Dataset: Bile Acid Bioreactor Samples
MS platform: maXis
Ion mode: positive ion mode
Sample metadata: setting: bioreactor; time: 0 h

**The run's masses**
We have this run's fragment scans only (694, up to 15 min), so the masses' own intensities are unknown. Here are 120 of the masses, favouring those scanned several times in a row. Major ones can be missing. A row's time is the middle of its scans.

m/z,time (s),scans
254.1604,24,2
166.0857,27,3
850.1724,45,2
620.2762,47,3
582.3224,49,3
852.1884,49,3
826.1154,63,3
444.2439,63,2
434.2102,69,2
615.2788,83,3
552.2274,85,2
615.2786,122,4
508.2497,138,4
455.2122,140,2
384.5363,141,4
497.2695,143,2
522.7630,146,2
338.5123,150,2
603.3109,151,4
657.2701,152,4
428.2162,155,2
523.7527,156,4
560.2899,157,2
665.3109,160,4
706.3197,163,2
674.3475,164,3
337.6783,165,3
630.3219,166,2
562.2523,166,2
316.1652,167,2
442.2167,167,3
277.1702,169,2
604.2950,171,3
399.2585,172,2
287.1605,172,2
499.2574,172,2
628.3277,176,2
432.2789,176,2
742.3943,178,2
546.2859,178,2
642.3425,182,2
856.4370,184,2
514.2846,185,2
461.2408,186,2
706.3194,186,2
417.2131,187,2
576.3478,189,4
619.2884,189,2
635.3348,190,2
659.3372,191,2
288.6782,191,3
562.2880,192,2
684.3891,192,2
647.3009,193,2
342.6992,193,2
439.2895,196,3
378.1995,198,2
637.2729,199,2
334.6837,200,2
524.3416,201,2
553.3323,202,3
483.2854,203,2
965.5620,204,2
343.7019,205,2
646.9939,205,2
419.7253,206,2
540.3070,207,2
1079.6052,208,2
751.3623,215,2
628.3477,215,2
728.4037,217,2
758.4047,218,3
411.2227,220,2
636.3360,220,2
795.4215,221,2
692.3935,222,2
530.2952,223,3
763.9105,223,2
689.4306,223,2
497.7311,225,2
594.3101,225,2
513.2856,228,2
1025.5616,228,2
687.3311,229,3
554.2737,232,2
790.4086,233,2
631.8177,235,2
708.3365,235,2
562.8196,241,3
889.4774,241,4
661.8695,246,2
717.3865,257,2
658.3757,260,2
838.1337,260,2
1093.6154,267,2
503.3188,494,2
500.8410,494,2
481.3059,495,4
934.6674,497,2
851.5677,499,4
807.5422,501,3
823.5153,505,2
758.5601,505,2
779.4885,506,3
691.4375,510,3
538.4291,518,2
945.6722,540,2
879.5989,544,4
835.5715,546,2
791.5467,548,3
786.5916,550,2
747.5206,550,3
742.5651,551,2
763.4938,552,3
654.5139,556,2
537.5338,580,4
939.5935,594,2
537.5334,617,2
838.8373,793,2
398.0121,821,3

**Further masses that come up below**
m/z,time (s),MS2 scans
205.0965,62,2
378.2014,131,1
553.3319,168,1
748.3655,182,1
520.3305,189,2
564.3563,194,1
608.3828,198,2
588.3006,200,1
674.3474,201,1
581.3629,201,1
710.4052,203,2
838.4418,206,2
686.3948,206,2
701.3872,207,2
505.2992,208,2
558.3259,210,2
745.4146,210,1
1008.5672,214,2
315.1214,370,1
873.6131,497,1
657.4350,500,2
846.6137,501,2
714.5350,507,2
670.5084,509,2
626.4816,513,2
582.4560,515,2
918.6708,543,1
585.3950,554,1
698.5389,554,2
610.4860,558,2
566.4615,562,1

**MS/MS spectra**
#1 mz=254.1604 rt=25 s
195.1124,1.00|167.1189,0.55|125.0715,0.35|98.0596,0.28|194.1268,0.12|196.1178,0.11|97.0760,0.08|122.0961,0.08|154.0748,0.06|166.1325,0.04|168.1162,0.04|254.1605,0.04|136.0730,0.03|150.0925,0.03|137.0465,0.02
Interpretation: Tentatively Verpacamide A, NC(N)=NCCCC1NC(=O)C2CCCN2C1=O or a related isomer (C11H19N5O2, [M+H]+). Likely class: Carboxylic acids and derivatives.
Peak formulas, by exact mass: 254.1605: C11H20N5O2+ (precursor); 195.1124: C10H15N2O2+ (loss of CH5N3); 194.1268: C10H16N3O+ (loss of CH4N2O); 167.1189: C9H15N2O+ (loss of C2H5N3O); 166.1325: C9H16N3+ (loss of C2H4N2O2); 125.0715: C6H9N2O+; 122.0961: C8H12N+; 98.0596: C5H8NO+; 97.0760: C5H9N2+

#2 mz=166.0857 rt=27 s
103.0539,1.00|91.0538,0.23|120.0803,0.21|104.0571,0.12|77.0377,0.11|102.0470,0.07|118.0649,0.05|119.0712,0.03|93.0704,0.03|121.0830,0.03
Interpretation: Formula C9H11NO2, ion [M+H]+. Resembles Phenylalanine (OC(=O)C(N)Cc1ccccc1) but not peak for peak; possibly an isomer.
Peak formulas, by exact mass: 120.0803: C8H10N+ (loss of CH2O2); 118.0649: C8H8N+ (loss of CH4O2); 103.0539: C8H7+ (loss of CH5NO2); 93.0704: C7H9+ (loss of C2H3NO2); 91.0538: C7H7+ (loss of C2H5NO2); 77.0377: C6H5+ (loss of C3H7NO2)

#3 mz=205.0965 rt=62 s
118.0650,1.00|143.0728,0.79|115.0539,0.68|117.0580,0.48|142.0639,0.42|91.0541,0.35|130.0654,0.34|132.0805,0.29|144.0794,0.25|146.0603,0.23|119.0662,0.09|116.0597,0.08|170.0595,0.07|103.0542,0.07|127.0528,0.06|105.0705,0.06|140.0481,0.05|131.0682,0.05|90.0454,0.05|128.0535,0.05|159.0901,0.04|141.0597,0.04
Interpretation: [M+H]+ of Tryptophan (C11H12N2O2); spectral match. NC(Cc1c[nH]c2ccccc12)C(=O)O.
Peak formulas, by exact mass: 170.0595: C11H8NO+ (loss of H2O + NH3); 159.0901: C10H11N2+ tryptophan immonium; 146.0603: C9H8NO+ (loss of C2H5NO); 144.0794: C10H10N+ (loss of CH3NO2); 142.0639: C10H8N+ (loss of CH5NO2); 140.0481: C10H6N+; 132.0805: C9H10N+ (piece *Cc1c[nH]c2ccccc12); 130.0654: C9H8N+ indolylmethyl (quinolinium); 127.0528: C10H7+ (loss of CH6N2O2); 118.0650: C8H8N+ (piece *c1c[nH]c2ccccc12); 115.0539: C9H7+ (loss of C2H6N2O2); 105.0705: C8H9+; 103.0542: C8H7+; 91.0541: C7H7+

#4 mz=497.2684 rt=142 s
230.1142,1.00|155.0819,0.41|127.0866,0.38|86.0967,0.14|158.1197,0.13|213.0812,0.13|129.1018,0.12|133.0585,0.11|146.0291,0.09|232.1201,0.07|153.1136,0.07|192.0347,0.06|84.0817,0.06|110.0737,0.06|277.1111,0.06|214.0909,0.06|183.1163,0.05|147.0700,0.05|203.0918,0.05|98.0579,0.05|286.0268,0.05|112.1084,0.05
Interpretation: Tentatively CCC(C)C(NC(=O)C1CCCN1C(=O)CN)C(=O)N1CCCC1C(=O)NC(CC(N)=O)C(=O)O or a related isomer (C22H36N6O7, [M+H]+). This scan alone may not settle the call.
Peak formulas, by exact mass: 277.1111: C9H17N4O6+; 230.1142: C9H16N3O4+; 213.0812: C4H13N4O6+; 183.1163: C14H15+; 155.0819: C7H11N2O2+; 153.1136: C7H13N4+; 129.1018: C6H13N2O+; 127.0866: C6H11N2O+; 86.0967: C5H12N+; 84.0817: C5H10N+

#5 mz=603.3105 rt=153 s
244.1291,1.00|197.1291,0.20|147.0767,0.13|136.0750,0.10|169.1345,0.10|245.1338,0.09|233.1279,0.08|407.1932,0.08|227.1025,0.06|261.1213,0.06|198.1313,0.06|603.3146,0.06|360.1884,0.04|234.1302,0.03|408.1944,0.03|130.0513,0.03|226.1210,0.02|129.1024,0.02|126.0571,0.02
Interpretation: [M+H]+ of C29H42N6O8; probably CC(C)C(N)C(=O)N1CCCC1C(=O)NC(Cc1ccc(O)cc1)C(=O)N1CCCC1C(=O)NC(CCC(N)=O)C(=O)O or a near isomer.
Peak formulas, by exact mass: 603.3146: C29H43N6O8+ (precursor); 244.1291: C10H18N3O4+; 233.1279: C13H17N2O2+; 197.1291: C10H17N2O2+; 169.1345: C9H17N2O+; 147.0767: C5H11N2O3+; 136.0750: C8H10NO+

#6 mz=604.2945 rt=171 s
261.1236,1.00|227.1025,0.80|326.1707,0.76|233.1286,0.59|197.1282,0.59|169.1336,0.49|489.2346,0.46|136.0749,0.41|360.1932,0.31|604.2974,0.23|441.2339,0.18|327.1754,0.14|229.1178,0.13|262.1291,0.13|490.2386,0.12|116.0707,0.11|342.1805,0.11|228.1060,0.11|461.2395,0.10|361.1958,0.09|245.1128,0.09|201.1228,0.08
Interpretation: [M+H]+ of C29H41N5O9; probably beta-casochemotide-1, CC(C)C(NC(=O)C1CCCN1C(=O)C(N)Cc1ccc(O)cc1)C(=O)NC(CCC(=O)O)C(=O)N1CCCC1C(=O)O or a near isomer. Likely class: Polypeptides.
Peak formulas, by exact mass: 604.2974: C29H42N5O9+ (precursor); 489.2346: C24H33N4O7+; 261.1236: C14H17N2O3+; 245.1128: C10H17N2O5+; 233.1286: C13H17N2O2+; 229.1178: C10H17N2O4+; 227.1025: C10H15N2O4+; 201.1228: C9H17N2O3+; 197.1282: C10H17N2O2+; 169.1336: C9H17N2O+; 136.0749: C8H10NO+; 116.0707: C5H10NO2+

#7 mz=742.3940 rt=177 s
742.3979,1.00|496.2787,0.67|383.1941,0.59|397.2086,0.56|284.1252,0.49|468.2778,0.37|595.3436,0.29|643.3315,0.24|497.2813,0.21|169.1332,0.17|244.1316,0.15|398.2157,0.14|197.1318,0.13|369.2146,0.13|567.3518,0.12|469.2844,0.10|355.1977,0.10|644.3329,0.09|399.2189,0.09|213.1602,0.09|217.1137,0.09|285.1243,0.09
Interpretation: Tentatively CCC(C)C(NC(=O)C(CCC(=O)O)NC(=O)CNC(=O)C1CCCN1C(=O)C(N)C(C)C)C(=O)NC(C(=O)NC(CCC(=O)O)C(=O)O)C(C)C or a related isomer (C33H55N7O12, [M+H]+).
Peak formulas, by exact mass: 742.3979: C33H56N7O12+ (precursor); 643.3315: C28H47N6O11+ (loss of C5H9NO); 213.1602: C11H21N2O2+; 197.1318: C15H17+; 169.1332: C9H17N2O+

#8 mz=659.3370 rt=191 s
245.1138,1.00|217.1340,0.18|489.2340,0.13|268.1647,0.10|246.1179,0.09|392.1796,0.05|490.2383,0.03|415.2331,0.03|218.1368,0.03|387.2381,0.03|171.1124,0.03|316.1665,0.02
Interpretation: [M+H]+ of C32H46N6O9; probably CC(NC(=O)C(N)C(C)C)C(=O)N1CCCC1C(=O)NC(Cc1ccccc1)C(=O)N1CCCC1C(=O)NC(CCC(=O)O)C(=O)O or a near isomer. Likely class: Carboxylic acids and derivatives.
Peak formulas, by exact mass: 268.1647: C13H22N3O3+; 217.1340: C13H17N2O+

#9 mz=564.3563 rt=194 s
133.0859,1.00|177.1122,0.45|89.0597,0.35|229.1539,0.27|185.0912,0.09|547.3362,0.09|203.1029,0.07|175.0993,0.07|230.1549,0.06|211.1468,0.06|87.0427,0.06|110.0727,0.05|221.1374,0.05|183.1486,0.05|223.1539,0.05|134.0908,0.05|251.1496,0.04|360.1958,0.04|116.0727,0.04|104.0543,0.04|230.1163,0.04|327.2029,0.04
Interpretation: [M+NH4]+ of C24H50O13, probably dodecaethylene glycol, OCCOCCOCCOCCOCCOCCOCCOCCOCCOCCOCCOCCO. Likely class: Organooxygen compounds.
Peak formulas, by exact mass: 547.3362: C24H51O13+ (loss of NH3); 251.1496: C11H23O6+ (piece *COCCOCCOCCOCCOCCO); 223.1539: C10H23O5+ (piece *CCOCCOCCOCCOCCO); 221.1374: C10H21O5+ (piece *CCOCCOCCOCCOCCO); 211.1468: C16H19+; 177.1122: C8H17O4+ (piece *CCOCCOCCOCCO); 133.0859: C6H13O3+ (piece *CCOCCOCCO); 89.0597: C4H9O2+ (piece *CCOCCO); 87.0427: C4H7O2+
Structure candidates for C24H50O13 [M+NH4]+, most likely first: dodecaethylene glycol, OCCOCCOCCOCCOCCOCCOCCOCCOCCOCCOCCOCCO, p=83%; OCCOCCOCCOCCOCCOCCCCOCCOCCOCCOCCOCCOO, p=4%; other, p=13%

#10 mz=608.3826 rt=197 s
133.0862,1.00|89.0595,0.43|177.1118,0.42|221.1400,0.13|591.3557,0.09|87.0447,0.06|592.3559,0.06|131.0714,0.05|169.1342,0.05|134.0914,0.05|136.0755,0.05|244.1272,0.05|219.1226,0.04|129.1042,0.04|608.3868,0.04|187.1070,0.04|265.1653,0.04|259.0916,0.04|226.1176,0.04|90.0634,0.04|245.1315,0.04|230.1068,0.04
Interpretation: [M+NH4]+ of C26H54O14. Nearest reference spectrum HO-PEG13-OH, OCCOCCOCCOCCOCCOCCOCCOCCOCCOCCOCCOCCOCCO; the fit is partial, so an isomer is as likely.
Peak formulas, by exact mass: 608.3868: C26H58NO14+ (precursor); 592.3559: C25H54NO14+ (loss of CH4); 591.3557: C26H55O14+ (loss of NH3); 265.1653: C12H25O6+; 221.1400: C10H21O5+; 219.1226: C10H19O5+; 177.1118: C8H17O4+; 133.0862: C6H13O3+; 89.0595: C4H9O2+; 87.0447: C4H7O2+

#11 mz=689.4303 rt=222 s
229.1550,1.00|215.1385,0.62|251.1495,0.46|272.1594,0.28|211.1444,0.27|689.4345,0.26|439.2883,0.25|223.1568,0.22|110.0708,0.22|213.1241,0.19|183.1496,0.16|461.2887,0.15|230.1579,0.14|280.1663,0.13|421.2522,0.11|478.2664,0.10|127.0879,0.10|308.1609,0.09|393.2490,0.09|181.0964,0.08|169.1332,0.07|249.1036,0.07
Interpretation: Tentatively CC(C)CC(N)C(=O)NC(Cc1cnc[nH]1)C(=O)NC(CC(C)C)C(=O)N1CCCC1C(=O)NC(CC(C)C)C(=O)N1CCCC1C(=O)O or a related isomer (C34H56N8O7, [M+H]+).
Peak formulas, by exact mass: 689.4345: C34H57N8O7+ (precursor); 478.2664: C23H36N5O6+; 229.1550: C11H21N2O3+; 213.1241: C10H17N2O3+; 211.1444: C11H19N2O2+; 183.1496: C10H19N2O+; 169.1332: C9H17N2O+; 127.0879: C6H11N2O+; 110.0708: C5H8N3+

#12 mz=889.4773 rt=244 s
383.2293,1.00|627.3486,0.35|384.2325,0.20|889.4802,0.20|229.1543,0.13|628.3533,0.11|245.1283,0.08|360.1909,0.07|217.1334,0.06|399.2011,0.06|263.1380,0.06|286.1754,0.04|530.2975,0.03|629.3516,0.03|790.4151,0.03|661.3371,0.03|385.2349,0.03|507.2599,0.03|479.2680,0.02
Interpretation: Tentatively CCC(C)C(NC(=O)C1CCCN1C(=O)CNC(=O)C1CCCN1C(=O)C(Cc1ccccc1)NC(=O)C1CCCN1C(=O)C(Cc1ccc(O)cc1)NC(=O)C(N)C(C)C)C(=O)O or a related isomer (C46H64N8O10, [M+H]+). Likely class: Carboxylic acids and derivatives.
Peak formulas, by exact mass: 889.4802: C46H65N8O10+ (precursor); 217.1334: C13H17N2O+
Structure candidates for C46H64N8O10 [M+H]+, most likely first: CCC(C)C(NC(=O)C1CCCN1C(=O)CNC(=O)C1CCCN1C(=O)C(Cc1ccccc1)NC(=O)C1CCCN1C(=O)C(Cc1ccc(O)cc1)NC(=O)C(N)C(C)C)C(=O)O, p=38%; other, p=62%

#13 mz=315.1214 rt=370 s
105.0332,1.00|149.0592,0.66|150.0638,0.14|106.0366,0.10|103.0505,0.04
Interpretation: [M+H]+ of C18H18O5, probably Diethylene glycol dibenzoate, O=C(OCCOCCOC(=O)c1ccccc1)c1ccccc1.
Peak formulas, by exact mass: 149.0592: C9H9O2+ (piece *CCOC(=O)c1ccccc1); 105.0332: C7H5O+ benzoyl
Structure candidates for C18H18O5 [M+H]+, most likely first: Diethylene glycol dibenzoate, O=C(OCCOCCOC(=O)c1ccccc1)c1ccccc1, p=82%; other, p=18%

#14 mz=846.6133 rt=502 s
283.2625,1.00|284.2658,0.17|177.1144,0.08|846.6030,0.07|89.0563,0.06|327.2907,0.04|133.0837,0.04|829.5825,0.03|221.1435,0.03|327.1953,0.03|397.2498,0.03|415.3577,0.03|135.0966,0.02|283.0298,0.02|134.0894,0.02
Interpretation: [M+NH4]+ of C42H84O15; probably CCCCCCCCCCCCCCCC(=O)OCCOCCOCCOCCOCCOCCOCCOCCOCCOCCOCCOCCOCCO or a near isomer.
Peak formulas, by exact mass: 327.2907: C20H39O3+; 283.2625: C18H35O2+

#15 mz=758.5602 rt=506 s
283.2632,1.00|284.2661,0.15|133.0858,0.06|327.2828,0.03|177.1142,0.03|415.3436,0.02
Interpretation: [M+NH4]+ of C38H76O13; probably CCCCCCCCCCCCCCCC(=O)OCCOCCOCCOCCOCCOCCOCCOCCOCCOCCOCCO or a near isomer. Likely class: Fatty Acyls.
Peak formulas, by exact mass: 283.2632: C18H35O2+; 133.0858: C6H13O3+

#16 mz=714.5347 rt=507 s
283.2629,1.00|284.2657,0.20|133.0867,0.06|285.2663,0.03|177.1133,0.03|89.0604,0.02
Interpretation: [M+NH4]+ of C36H72O12; probably CCCCCCCCCCCCCCCC(=O)OCCOCCOCCOCCOCCOCCOCCOCCOCCOCCO or a near isomer. Likely class: Fatty Acyls.
Peak formulas, by exact mass: 283.2629: C18H35O2+; 133.0867: C6H13O3+

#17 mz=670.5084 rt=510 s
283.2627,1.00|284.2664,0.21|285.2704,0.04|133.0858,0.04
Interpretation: [M+NH4]+ of C34H68O11; probably CCCCCCCCCCCCCCCC(=O)OCCOCCOCCOCCOCCOCCOCCOCCOCCO or a near isomer.
Peak formulas, by exact mass: 283.2627: C18H35O2+

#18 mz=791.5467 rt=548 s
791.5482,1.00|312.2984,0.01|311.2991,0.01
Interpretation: Tentatively CCCCCCCCCCCCCCCCCC(=O)OCCOCCOCCOCCOCCOCCOCCOCCOCCOCCOCCO or a related isomer (C40H80O13, [M+Na]+). This ion alone may not settle the call.

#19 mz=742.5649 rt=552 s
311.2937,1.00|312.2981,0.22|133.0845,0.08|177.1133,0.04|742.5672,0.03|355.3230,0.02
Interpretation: Tentatively CCCCCCCCCCCCCCCCCC(=O)OCCOCCOCCOCCOCCOCCOCCOCCOCCOCCO or a related isomer (C38H76O12, [M+NH4]+). Likely class: Fatty Acyls.
Peak formulas, by exact mass: 742.5672: C38H80NO12+ (precursor); 311.2937: C20H39O2+; 133.0845: C6H13O3+

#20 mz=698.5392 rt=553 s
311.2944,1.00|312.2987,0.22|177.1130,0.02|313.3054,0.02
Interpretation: [M+NH4]+ of C36H72O11; probably CCCCCCCCCCCCCCCCCC(=O)OCCOCCOCCOCCOCCOCCOCCOCCOCCO or a near isomer. Likely class: Fatty Acyls.
Peak formulas, by exact mass: 311.2944: C20H39O2+

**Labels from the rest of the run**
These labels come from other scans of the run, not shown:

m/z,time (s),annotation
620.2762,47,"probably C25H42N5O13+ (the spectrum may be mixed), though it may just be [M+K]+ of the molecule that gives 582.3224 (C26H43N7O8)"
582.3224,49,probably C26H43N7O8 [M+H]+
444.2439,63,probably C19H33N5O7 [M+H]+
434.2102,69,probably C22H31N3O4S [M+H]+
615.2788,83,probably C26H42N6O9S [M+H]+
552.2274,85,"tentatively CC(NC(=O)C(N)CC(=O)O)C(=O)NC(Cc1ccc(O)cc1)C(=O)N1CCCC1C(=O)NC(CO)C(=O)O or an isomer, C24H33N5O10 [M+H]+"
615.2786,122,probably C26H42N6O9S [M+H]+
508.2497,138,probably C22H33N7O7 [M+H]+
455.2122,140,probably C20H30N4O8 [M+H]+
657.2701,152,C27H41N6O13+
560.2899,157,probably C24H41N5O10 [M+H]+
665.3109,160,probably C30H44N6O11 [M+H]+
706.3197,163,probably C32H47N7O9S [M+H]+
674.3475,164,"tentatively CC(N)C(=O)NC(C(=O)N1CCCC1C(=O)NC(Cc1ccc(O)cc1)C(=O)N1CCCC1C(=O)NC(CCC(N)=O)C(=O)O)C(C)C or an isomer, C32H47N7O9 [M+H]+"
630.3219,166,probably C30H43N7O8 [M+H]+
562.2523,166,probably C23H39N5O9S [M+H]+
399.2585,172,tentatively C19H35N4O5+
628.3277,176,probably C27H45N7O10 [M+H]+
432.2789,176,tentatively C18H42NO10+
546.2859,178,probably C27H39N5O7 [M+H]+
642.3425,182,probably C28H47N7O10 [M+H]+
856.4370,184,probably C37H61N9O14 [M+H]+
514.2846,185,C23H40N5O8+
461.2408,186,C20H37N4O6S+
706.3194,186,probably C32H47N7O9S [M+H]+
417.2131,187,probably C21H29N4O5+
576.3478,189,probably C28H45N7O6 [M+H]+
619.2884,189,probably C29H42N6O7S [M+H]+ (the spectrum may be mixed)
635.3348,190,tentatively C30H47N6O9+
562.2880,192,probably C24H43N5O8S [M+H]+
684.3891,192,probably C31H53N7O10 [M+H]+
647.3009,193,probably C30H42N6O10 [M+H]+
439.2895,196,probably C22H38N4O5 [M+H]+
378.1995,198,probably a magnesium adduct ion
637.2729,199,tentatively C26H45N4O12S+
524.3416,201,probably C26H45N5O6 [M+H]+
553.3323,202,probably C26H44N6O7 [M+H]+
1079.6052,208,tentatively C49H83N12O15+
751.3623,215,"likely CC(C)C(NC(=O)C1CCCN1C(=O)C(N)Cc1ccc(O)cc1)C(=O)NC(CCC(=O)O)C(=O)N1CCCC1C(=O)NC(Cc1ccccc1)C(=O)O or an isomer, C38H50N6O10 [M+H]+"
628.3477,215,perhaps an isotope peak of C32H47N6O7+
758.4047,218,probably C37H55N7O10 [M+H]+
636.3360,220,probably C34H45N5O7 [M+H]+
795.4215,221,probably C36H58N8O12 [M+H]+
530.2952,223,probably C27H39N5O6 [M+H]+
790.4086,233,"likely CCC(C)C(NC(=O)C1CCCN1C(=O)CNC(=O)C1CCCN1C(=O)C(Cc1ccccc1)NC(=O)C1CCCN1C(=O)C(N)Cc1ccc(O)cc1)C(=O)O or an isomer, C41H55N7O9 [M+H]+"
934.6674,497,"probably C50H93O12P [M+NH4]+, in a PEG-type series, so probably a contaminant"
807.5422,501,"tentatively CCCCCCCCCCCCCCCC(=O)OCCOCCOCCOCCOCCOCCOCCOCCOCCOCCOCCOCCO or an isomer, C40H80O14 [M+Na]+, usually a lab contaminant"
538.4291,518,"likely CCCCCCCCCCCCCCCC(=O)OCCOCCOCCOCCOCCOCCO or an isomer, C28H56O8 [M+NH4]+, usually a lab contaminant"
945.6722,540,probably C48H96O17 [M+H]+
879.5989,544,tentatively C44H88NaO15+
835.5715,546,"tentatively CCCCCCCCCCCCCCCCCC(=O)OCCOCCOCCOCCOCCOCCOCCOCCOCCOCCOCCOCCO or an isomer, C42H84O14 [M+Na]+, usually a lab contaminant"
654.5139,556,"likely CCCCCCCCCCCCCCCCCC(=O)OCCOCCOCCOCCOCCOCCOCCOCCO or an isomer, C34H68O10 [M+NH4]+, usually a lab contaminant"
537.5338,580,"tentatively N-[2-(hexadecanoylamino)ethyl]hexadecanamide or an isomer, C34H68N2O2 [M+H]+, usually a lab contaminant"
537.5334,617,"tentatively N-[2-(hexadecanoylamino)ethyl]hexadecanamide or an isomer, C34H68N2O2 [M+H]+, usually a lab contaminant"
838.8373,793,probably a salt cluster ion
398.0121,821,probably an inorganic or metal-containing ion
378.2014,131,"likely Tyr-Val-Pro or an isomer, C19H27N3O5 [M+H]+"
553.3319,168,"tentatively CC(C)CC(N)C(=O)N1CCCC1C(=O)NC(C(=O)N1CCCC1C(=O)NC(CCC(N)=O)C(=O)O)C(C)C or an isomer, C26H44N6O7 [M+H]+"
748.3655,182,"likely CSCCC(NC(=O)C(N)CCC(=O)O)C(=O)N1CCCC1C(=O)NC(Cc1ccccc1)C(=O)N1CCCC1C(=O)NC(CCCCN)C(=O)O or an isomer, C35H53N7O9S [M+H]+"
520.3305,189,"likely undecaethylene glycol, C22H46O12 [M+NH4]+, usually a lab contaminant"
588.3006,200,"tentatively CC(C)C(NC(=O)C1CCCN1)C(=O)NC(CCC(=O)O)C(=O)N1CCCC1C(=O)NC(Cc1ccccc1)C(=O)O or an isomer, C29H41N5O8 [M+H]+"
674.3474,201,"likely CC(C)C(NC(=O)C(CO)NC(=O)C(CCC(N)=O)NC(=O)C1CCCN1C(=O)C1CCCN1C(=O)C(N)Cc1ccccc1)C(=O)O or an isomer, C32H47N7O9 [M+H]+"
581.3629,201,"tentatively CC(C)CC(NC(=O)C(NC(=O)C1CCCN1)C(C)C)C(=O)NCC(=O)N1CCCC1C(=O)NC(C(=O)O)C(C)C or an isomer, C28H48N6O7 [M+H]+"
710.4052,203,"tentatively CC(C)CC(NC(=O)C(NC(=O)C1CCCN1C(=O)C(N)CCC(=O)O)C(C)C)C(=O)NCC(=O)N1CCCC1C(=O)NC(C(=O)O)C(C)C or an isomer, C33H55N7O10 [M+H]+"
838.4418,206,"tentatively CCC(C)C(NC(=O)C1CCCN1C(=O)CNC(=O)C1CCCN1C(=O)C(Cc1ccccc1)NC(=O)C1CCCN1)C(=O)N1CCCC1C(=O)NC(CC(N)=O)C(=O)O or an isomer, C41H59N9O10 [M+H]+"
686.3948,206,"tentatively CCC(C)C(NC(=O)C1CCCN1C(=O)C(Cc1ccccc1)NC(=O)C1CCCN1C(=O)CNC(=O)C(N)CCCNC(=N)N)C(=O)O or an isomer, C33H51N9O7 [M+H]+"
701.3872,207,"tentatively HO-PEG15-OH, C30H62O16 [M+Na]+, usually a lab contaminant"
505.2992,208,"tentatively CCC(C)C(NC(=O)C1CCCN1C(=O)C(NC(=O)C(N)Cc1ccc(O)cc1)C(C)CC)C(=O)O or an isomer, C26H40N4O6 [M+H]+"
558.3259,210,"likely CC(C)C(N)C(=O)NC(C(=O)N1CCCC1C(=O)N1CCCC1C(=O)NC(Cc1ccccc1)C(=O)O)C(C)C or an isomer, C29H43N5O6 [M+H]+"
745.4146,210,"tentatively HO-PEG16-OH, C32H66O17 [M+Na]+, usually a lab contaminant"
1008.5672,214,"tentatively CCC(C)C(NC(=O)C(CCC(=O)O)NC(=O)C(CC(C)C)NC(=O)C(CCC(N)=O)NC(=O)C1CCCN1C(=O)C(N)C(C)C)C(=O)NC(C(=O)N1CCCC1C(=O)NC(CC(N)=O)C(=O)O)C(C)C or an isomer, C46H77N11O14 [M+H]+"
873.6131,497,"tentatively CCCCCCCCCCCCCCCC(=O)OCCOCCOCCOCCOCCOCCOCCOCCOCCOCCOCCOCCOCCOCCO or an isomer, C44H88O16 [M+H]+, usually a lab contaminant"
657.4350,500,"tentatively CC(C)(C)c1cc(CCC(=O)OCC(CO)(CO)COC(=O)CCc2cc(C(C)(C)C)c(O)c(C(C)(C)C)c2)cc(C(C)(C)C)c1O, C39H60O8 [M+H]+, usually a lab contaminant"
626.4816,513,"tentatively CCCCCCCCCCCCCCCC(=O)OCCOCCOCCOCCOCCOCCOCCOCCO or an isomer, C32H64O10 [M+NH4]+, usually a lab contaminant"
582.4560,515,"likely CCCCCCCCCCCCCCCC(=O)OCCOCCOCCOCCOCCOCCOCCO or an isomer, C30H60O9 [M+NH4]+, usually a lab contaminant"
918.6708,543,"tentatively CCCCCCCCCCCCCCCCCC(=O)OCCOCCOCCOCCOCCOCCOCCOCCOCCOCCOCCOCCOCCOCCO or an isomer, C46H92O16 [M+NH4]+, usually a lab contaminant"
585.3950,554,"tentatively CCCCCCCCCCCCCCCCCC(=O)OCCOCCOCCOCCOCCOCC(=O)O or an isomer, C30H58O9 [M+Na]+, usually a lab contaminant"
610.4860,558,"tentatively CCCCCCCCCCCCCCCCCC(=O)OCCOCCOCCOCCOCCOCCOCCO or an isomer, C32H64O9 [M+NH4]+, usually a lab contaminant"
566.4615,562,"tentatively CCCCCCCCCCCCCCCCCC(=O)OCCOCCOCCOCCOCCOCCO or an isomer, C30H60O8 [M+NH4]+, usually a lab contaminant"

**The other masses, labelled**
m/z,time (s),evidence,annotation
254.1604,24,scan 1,"tentatively Verpacamide A or an isomer, C11H19N5O2 [M+H]+"
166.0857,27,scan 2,"tentatively Phenylalanine or an isomer, C9H11NO2 [M+H]+"
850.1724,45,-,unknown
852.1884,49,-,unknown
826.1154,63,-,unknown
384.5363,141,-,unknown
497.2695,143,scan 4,"tentatively CCC(C)C(NC(=O)C1CCCN1C(=O)CN)C(=O)N1CCCC1C(=O)NC(CC(N)=O)C(=O)O or an isomer, C22H36N6O7 [M+H]+"
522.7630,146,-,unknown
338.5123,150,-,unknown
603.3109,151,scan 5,"likely CC(C)C(N)C(=O)N1CCCC1C(=O)NC(Cc1ccc(O)cc1)C(=O)N1CCCC1C(=O)NC(CCC(N)=O)C(=O)O or an isomer, C29H42N6O8 [M+H]+"
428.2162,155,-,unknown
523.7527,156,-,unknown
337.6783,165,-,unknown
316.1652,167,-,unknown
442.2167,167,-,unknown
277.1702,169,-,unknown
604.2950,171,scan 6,"likely beta-casochemotide-1 or an isomer, C29H41N5O9 [M+H]+"
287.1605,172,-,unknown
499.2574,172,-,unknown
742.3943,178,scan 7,"tentatively CCC(C)C(NC(=O)C(CCC(=O)O)NC(=O)CNC(=O)C1CCCN1C(=O)C(N)C(C)C)C(=O)NC(C(=O)NC(CCC(=O)O)C(=O)O)C(C)C or an isomer, C33H55N7O12 [M+H]+"
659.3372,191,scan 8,"likely CC(NC(=O)C(N)C(C)C)C(=O)N1CCCC1C(=O)NC(Cc1ccccc1)C(=O)N1CCCC1C(=O)NC(CCC(=O)O)C(=O)O or an isomer, C32H46N6O9 [M+H]+"
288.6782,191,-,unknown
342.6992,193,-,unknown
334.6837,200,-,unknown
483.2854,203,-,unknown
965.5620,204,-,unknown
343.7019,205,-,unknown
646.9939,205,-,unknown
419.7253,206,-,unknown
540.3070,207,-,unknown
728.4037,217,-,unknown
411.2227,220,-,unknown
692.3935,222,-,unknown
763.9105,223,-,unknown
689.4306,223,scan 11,"tentatively CC(C)CC(N)C(=O)NC(Cc1cnc[nH]1)C(=O)NC(CC(C)C)C(=O)N1CCCC1C(=O)NC(CC(C)C)C(=O)N1CCCC1C(=O)O or an isomer, C34H56N8O7 [M+H]+"
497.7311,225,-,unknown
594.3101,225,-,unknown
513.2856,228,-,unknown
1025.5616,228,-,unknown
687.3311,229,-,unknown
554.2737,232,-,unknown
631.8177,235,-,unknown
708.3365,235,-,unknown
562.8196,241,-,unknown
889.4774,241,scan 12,"tentatively CCC(C)C(NC(=O)C1CCCN1C(=O)CNC(=O)C1CCCN1C(=O)C(Cc1ccccc1)NC(=O)C1CCCN1C(=O)C(Cc1ccc(O)cc1)NC(=O)C(N)C(C)C)C(=O)O or an isomer, C46H64N8O10 [M+H]+"
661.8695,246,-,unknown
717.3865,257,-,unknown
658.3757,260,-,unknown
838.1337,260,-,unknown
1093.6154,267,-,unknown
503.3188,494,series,"probably an ethoxylated polymer, one of a series 44.026 Da apart in neutral mass"
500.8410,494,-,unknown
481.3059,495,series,"probably an ethoxylated polymer, one of a series 44.026 Da apart in neutral mass"
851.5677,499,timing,"probably [M+Na]+ of the molecule that gives 846.6137 (C42H84O15), usually a lab contaminant"
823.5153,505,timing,"probably [M+K]+ of the molecule that gives 807.5422 (C40H80O14), usually a lab contaminant"
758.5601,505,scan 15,"likely CCCCCCCCCCCCCCCC(=O)OCCOCCOCCOCCOCCOCCOCCOCCOCCOCCOCCO or an isomer, C38H76O13 [M+NH4]+, usually a lab contaminant"
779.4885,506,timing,"probably [M+K]+ of the molecule that gives 758.5601 (C38H76O13), usually a lab contaminant"
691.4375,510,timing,"probably [M+K]+ of the molecule that gives 670.5084 (C34H68O11), usually a lab contaminant"
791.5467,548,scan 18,"tentatively CCCCCCCCCCCCCCCCCC(=O)OCCOCCOCCOCCOCCOCCOCCOCCOCCOCCOCCO or an isomer, C40H80O13 [M+Na]+, usually a lab contaminant"
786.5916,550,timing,"probably [M+NH4]+ of the molecule that gives 791.5467 (C40H80O13), usually a lab contaminant"
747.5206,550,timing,"probably [M+Na]+ of the molecule that gives 742.5651 (C38H76O12), usually a lab contaminant"
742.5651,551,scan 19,"tentatively CCCCCCCCCCCCCCCCCC(=O)OCCOCCOCCOCCOCCOCCOCCOCCOCCOCCO or an isomer, C38H76O12 [M+NH4]+, usually a lab contaminant"
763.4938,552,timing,"probably [M+K]+ of the molecule that gives 742.5651 (C38H76O12), usually a lab contaminant"
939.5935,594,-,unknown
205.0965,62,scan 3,"putatively Tryptophan, C11H12N2O2 [M+H]+"
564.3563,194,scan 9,"likely dodecaethylene glycol, C24H50O13 [M+NH4]+, usually a lab contaminant"
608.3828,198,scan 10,"tentatively HO-PEG13-OH or an isomer, C26H54O14 [M+NH4]+, usually a lab contaminant"
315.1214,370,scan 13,"likely Diethylene glycol dibenzoate, C18H18O5 [M+H]+, usually a lab contaminant"
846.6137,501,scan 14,"likely CCCCCCCCCCCCCCCC(=O)OCCOCCOCCOCCOCCOCCOCCOCCOCCOCCOCCOCCOCCO or an isomer, C42H84O15 [M+NH4]+, usually a lab contaminant"
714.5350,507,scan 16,"likely CCCCCCCCCCCCCCCC(=O)OCCOCCOCCOCCOCCOCCOCCOCCOCCOCCO or an isomer, C36H72O12 [M+NH4]+, usually a lab contaminant"
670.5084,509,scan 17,"likely CCCCCCCCCCCCCCCC(=O)OCCOCCOCCOCCOCCOCCOCCOCCOCCO or an isomer, C34H68O11 [M+NH4]+, usually a lab contaminant"
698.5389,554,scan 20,"likely CCCCCCCCCCCCCCCCCC(=O)OCCOCCOCCOCCOCCOCCOCCOCCOCCO or an isomer, C36H72O11 [M+NH4]+, usually a lab contaminant"

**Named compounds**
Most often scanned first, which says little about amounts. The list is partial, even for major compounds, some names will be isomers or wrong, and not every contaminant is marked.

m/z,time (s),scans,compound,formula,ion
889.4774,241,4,tentatively CCC(C)C(NC(=O)C1CCCN1C(=O)CNC(=O)C1CCCN1C(=O)C(Cc1ccccc1)NC(=O)C1CCCN1C(=O)C(Cc1ccc(O)cc1)NC(=O)C(N)C(C)C)C(=O)O or an isomer,C46H64N8O10,[M+H]+
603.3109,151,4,likely CC(C)C(N)C(=O)N1CCCC1C(=O)NC(Cc1ccc(O)cc1)C(=O)N1CCCC1C(=O)NC(CCC(N)=O)C(=O)O or an isomer,C29H42N6O8,[M+H]+
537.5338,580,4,"tentatively N-[2-(hexadecanoylamino)ethyl]hexadecanamide or an isomer, usually a lab contaminant",C34H68N2O2,[M+H]+
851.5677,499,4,"likely CCCCCCCCCCCCCCCC(=O)OCCOCCOCCOCCOCCOCCOCCOCCOCCOCCOCCOCCOCCO or an isomer, usually a lab contaminant",C42H84O15,probably [M+Na]+
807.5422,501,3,"tentatively CCCCCCCCCCCCCCCC(=O)OCCOCCOCCOCCOCCOCCOCCOCCOCCOCCOCCOCCO or an isomer, usually a lab contaminant",C40H80O14,[M+Na]+
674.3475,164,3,tentatively CC(N)C(=O)NC(C(=O)N1CCCC1C(=O)NC(Cc1ccc(O)cc1)C(=O)N1CCCC1C(=O)NC(CCC(N)=O)C(=O)O)C(C)C or an isomer,C32H47N7O9,[M+H]+
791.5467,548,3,"tentatively CCCCCCCCCCCCCCCCCC(=O)OCCOCCOCCOCCOCCOCCOCCOCCOCCOCCOCCO or an isomer, usually a lab contaminant",C40H80O13,[M+Na]+
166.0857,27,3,tentatively Phenylalanine or an isomer,C9H11NO2,[M+H]+
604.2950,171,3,likely beta-casochemotide-1 or an isomer,C29H41N5O9,[M+H]+
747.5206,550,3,"tentatively CCCCCCCCCCCCCCCCCC(=O)OCCOCCOCCOCCOCCOCCOCCOCCOCCOCCO or an isomer, usually a lab contaminant",C38H76O12,probably [M+Na]+
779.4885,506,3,"likely CCCCCCCCCCCCCCCC(=O)OCCOCCOCCOCCOCCOCCOCCOCCOCCOCCOCCO or an isomer, usually a lab contaminant",C38H76O13,probably [M+K]+
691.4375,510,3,"likely CCCCCCCCCCCCCCCC(=O)OCCOCCOCCOCCOCCOCCOCCOCCOCCO or an isomer, usually a lab contaminant",C34H68O11,probably [M+K]+
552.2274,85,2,tentatively CC(NC(=O)C(N)CC(=O)O)C(=O)NC(Cc1ccc(O)cc1)C(=O)N1CCCC1C(=O)NC(CO)C(=O)O or an isomer,C24H33N5O10,[M+H]+
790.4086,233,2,likely CCC(C)C(NC(=O)C1CCCN1C(=O)CNC(=O)C1CCCN1C(=O)C(Cc1ccccc1)NC(=O)C1CCCN1C(=O)C(N)Cc1ccc(O)cc1)C(=O)O or an isomer,C41H55N7O9,[M+H]+
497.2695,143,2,tentatively CCC(C)C(NC(=O)C1CCCN1C(=O)CN)C(=O)N1CCCC1C(=O)NC(CC(N)=O)C(=O)O or an isomer,C22H36N6O7,[M+H]+
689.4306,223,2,tentatively CC(C)CC(N)C(=O)NC(Cc1cnc[nH]1)C(=O)NC(CC(C)C)C(=O)N1CCCC1C(=O)NC(CC(C)C)C(=O)N1CCCC1C(=O)O or an isomer,C34H56N8O7,[M+H]+
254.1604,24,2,tentatively Verpacamide A or an isomer,C11H19N5O2,[M+H]+
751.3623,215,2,likely CC(C)C(NC(=O)C1CCCN1C(=O)C(N)Cc1ccc(O)cc1)C(=O)NC(CCC(=O)O)C(=O)N1CCCC1C(=O)NC(Cc1ccccc1)C(=O)O or an isomer,C38H50N6O10,[M+H]+
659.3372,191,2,likely CC(NC(=O)C(N)C(C)C)C(=O)N1CCCC1C(=O)NC(Cc1ccccc1)C(=O)N1CCCC1C(=O)NC(CCC(=O)O)C(=O)O or an isomer,C32H46N6O9,[M+H]+
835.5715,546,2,"tentatively CCCCCCCCCCCCCCCCCC(=O)OCCOCCOCCOCCOCCOCCOCCOCCOCCOCCOCCOCCO or an isomer, usually a lab contaminant",C42H84O14,[M+Na]+
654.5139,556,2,"likely CCCCCCCCCCCCCCCCCC(=O)OCCOCCOCCOCCOCCOCCOCCOCCO or an isomer, usually a lab contaminant",C34H68O10,[M+NH4]+
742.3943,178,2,tentatively CCC(C)C(NC(=O)C(CCC(=O)O)NC(=O)CNC(=O)C1CCCN1C(=O)C(N)C(C)C)C(=O)NC(C(=O)NC(CCC(=O)O)C(=O)O)C(C)C or an isomer,C33H55N7O12,[M+H]+
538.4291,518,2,"likely CCCCCCCCCCCCCCCC(=O)OCCOCCOCCOCCOCCOCCO or an isomer, usually a lab contaminant",C28H56O8,[M+NH4]+
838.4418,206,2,tentatively CCC(C)C(NC(=O)C1CCCN1C(=O)CNC(=O)C1CCCN1C(=O)C(Cc1ccccc1)NC(=O)C1CCCN1)C(=O)N1CCCC1C(=O)NC(CC(N)=O)C(=O)O or an isomer,C41H59N9O10,[M+H]+
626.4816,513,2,"tentatively CCCCCCCCCCCCCCCC(=O)OCCOCCOCCOCCOCCOCCOCCOCCO or an isomer, usually a lab contaminant",C32H64O10,[M+NH4]+
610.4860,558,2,"tentatively CCCCCCCCCCCCCCCCCC(=O)OCCOCCOCCOCCOCCOCCOCCO or an isomer, usually a lab contaminant",C32H64O9,[M+NH4]+
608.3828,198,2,"tentatively HO-PEG13-OH or an isomer, usually a lab contaminant",C26H54O14,[M+NH4]+
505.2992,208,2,tentatively CCC(C)C(NC(=O)C1CCCN1C(=O)C(NC(=O)C(N)Cc1ccc(O)cc1)C(C)CC)C(=O)O or an isomer,C26H40N4O6,[M+H]+
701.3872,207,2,"tentatively HO-PEG15-OH, usually a lab contaminant",C30H62O16,[M+Na]+
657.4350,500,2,"tentatively CC(C)(C)c1cc(CCC(=O)OCC(CO)(CO)COC(=O)CCc2cc(C(C)(C)C)c(O)c(C(C)(C)C)c2)cc(C(C)(C)C)c1O, usually a lab contaminant",C39H60O8,[M+H]+
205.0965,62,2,putatively Tryptophan,C11H12N2O2,[M+H]+
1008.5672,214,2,tentatively CCC(C)C(NC(=O)C(CCC(=O)O)NC(=O)C(CC(C)C)NC(=O)C(CCC(N)=O)NC(=O)C1CCCN1C(=O)C(N)C(C)C)C(=O)NC(C(=O)N1CCCC1C(=O)NC(CC(N)=O)C(=O)O)C(C)C or an isomer,C46H77N11O14,[M+H]+
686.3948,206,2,tentatively CCC(C)C(NC(=O)C1CCCN1C(=O)C(Cc1ccccc1)NC(=O)C1CCCN1C(=O)CNC(=O)C(N)CCCNC(=N)N)C(=O)O or an isomer,C33H51N9O7,[M+H]+
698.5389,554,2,"likely CCCCCCCCCCCCCCCCCC(=O)OCCOCCOCCOCCOCCOCCOCCOCCOCCO or an isomer, usually a lab contaminant",C36H72O11,[M+NH4]+
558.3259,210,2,likely CC(C)C(N)C(=O)NC(C(=O)N1CCCC1C(=O)N1CCCC1C(=O)NC(Cc1ccccc1)C(=O)O)C(C)C or an isomer,C29H43N5O6,[M+H]+
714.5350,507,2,"likely CCCCCCCCCCCCCCCC(=O)OCCOCCOCCOCCOCCOCCOCCOCCOCCOCCO or an isomer, usually a lab contaminant",C36H72O12,[M+NH4]+
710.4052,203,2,tentatively CC(C)CC(NC(=O)C(NC(=O)C1CCCN1C(=O)C(N)CCC(=O)O)C(C)C)C(=O)NCC(=O)N1CCCC1C(=O)NC(C(=O)O)C(C)C or an isomer,C33H55N7O10,[M+H]+
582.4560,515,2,"likely CCCCCCCCCCCCCCCC(=O)OCCOCCOCCOCCOCCOCCOCCO or an isomer, usually a lab contaminant",C30H60O9,[M+NH4]+
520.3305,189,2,"likely undecaethylene glycol, usually a lab contaminant",C22H46O12,[M+NH4]+
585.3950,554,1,"tentatively CCCCCCCCCCCCCCCCCC(=O)OCCOCCOCCOCCOCCOCC(=O)O or an isomer, usually a lab contaminant",C30H58O9,[M+Na]+
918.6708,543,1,"tentatively CCCCCCCCCCCCCCCCCC(=O)OCCOCCOCCOCCOCCOCCOCCOCCOCCOCCOCCOCCOCCOCCO or an isomer, usually a lab contaminant",C46H92O16,[M+NH4]+
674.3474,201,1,likely CC(C)C(NC(=O)C(CO)NC(=O)C(CCC(N)=O)NC(=O)C1CCCN1C(=O)C1CCCN1C(=O)C(N)Cc1ccccc1)C(=O)O or an isomer,C32H47N7O9,[M+H]+
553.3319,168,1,tentatively CC(C)CC(N)C(=O)N1CCCC1C(=O)NC(C(=O)N1CCCC1C(=O)NC(CCC(N)=O)C(=O)O)C(C)C or an isomer,C26H44N6O7,[M+H]+
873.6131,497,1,"tentatively CCCCCCCCCCCCCCCC(=O)OCCOCCOCCOCCOCCOCCOCCOCCOCCOCCOCCOCCOCCOCCO or an isomer, usually a lab contaminant",C44H88O16,[M+H]+
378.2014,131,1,likely Tyr-Val-Pro or an isomer,C19H27N3O5,[M+H]+
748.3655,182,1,likely CSCCC(NC(=O)C(N)CCC(=O)O)C(=O)N1CCCC1C(=O)NC(Cc1ccccc1)C(=O)N1CCCC1C(=O)NC(CCCCN)C(=O)O or an isomer,C35H53N7O9S,[M+H]+
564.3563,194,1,"likely dodecaethylene glycol, usually a lab contaminant",C24H50O13,[M+NH4]+
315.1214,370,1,"likely Diethylene glycol dibenzoate, usually a lab contaminant",C18H18O5,[M+H]+
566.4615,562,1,"tentatively CCCCCCCCCCCCCCCCCC(=O)OCCOCCOCCOCCOCCOCCO or an isomer, usually a lab contaminant",C30H60O8,[M+NH4]+
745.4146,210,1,"tentatively HO-PEG16-OH, usually a lab contaminant",C32H66O17,[M+Na]+
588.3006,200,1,tentatively CC(C)C(NC(=O)C1CCCN1)C(=O)NC(CCC(=O)O)C(=O)N1CCCC1C(=O)NC(Cc1ccccc1)C(=O)O or an isomer,C29H41N5O8,[M+H]+
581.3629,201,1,tentatively CC(C)CC(NC(=O)C(NC(=O)C1CCCN1)C(C)C)C(=O)NCC(=O)N1CCCC1C(=O)NC(C(=O)O)C(C)C or an isomer,C28H48N6O7,[M+H]+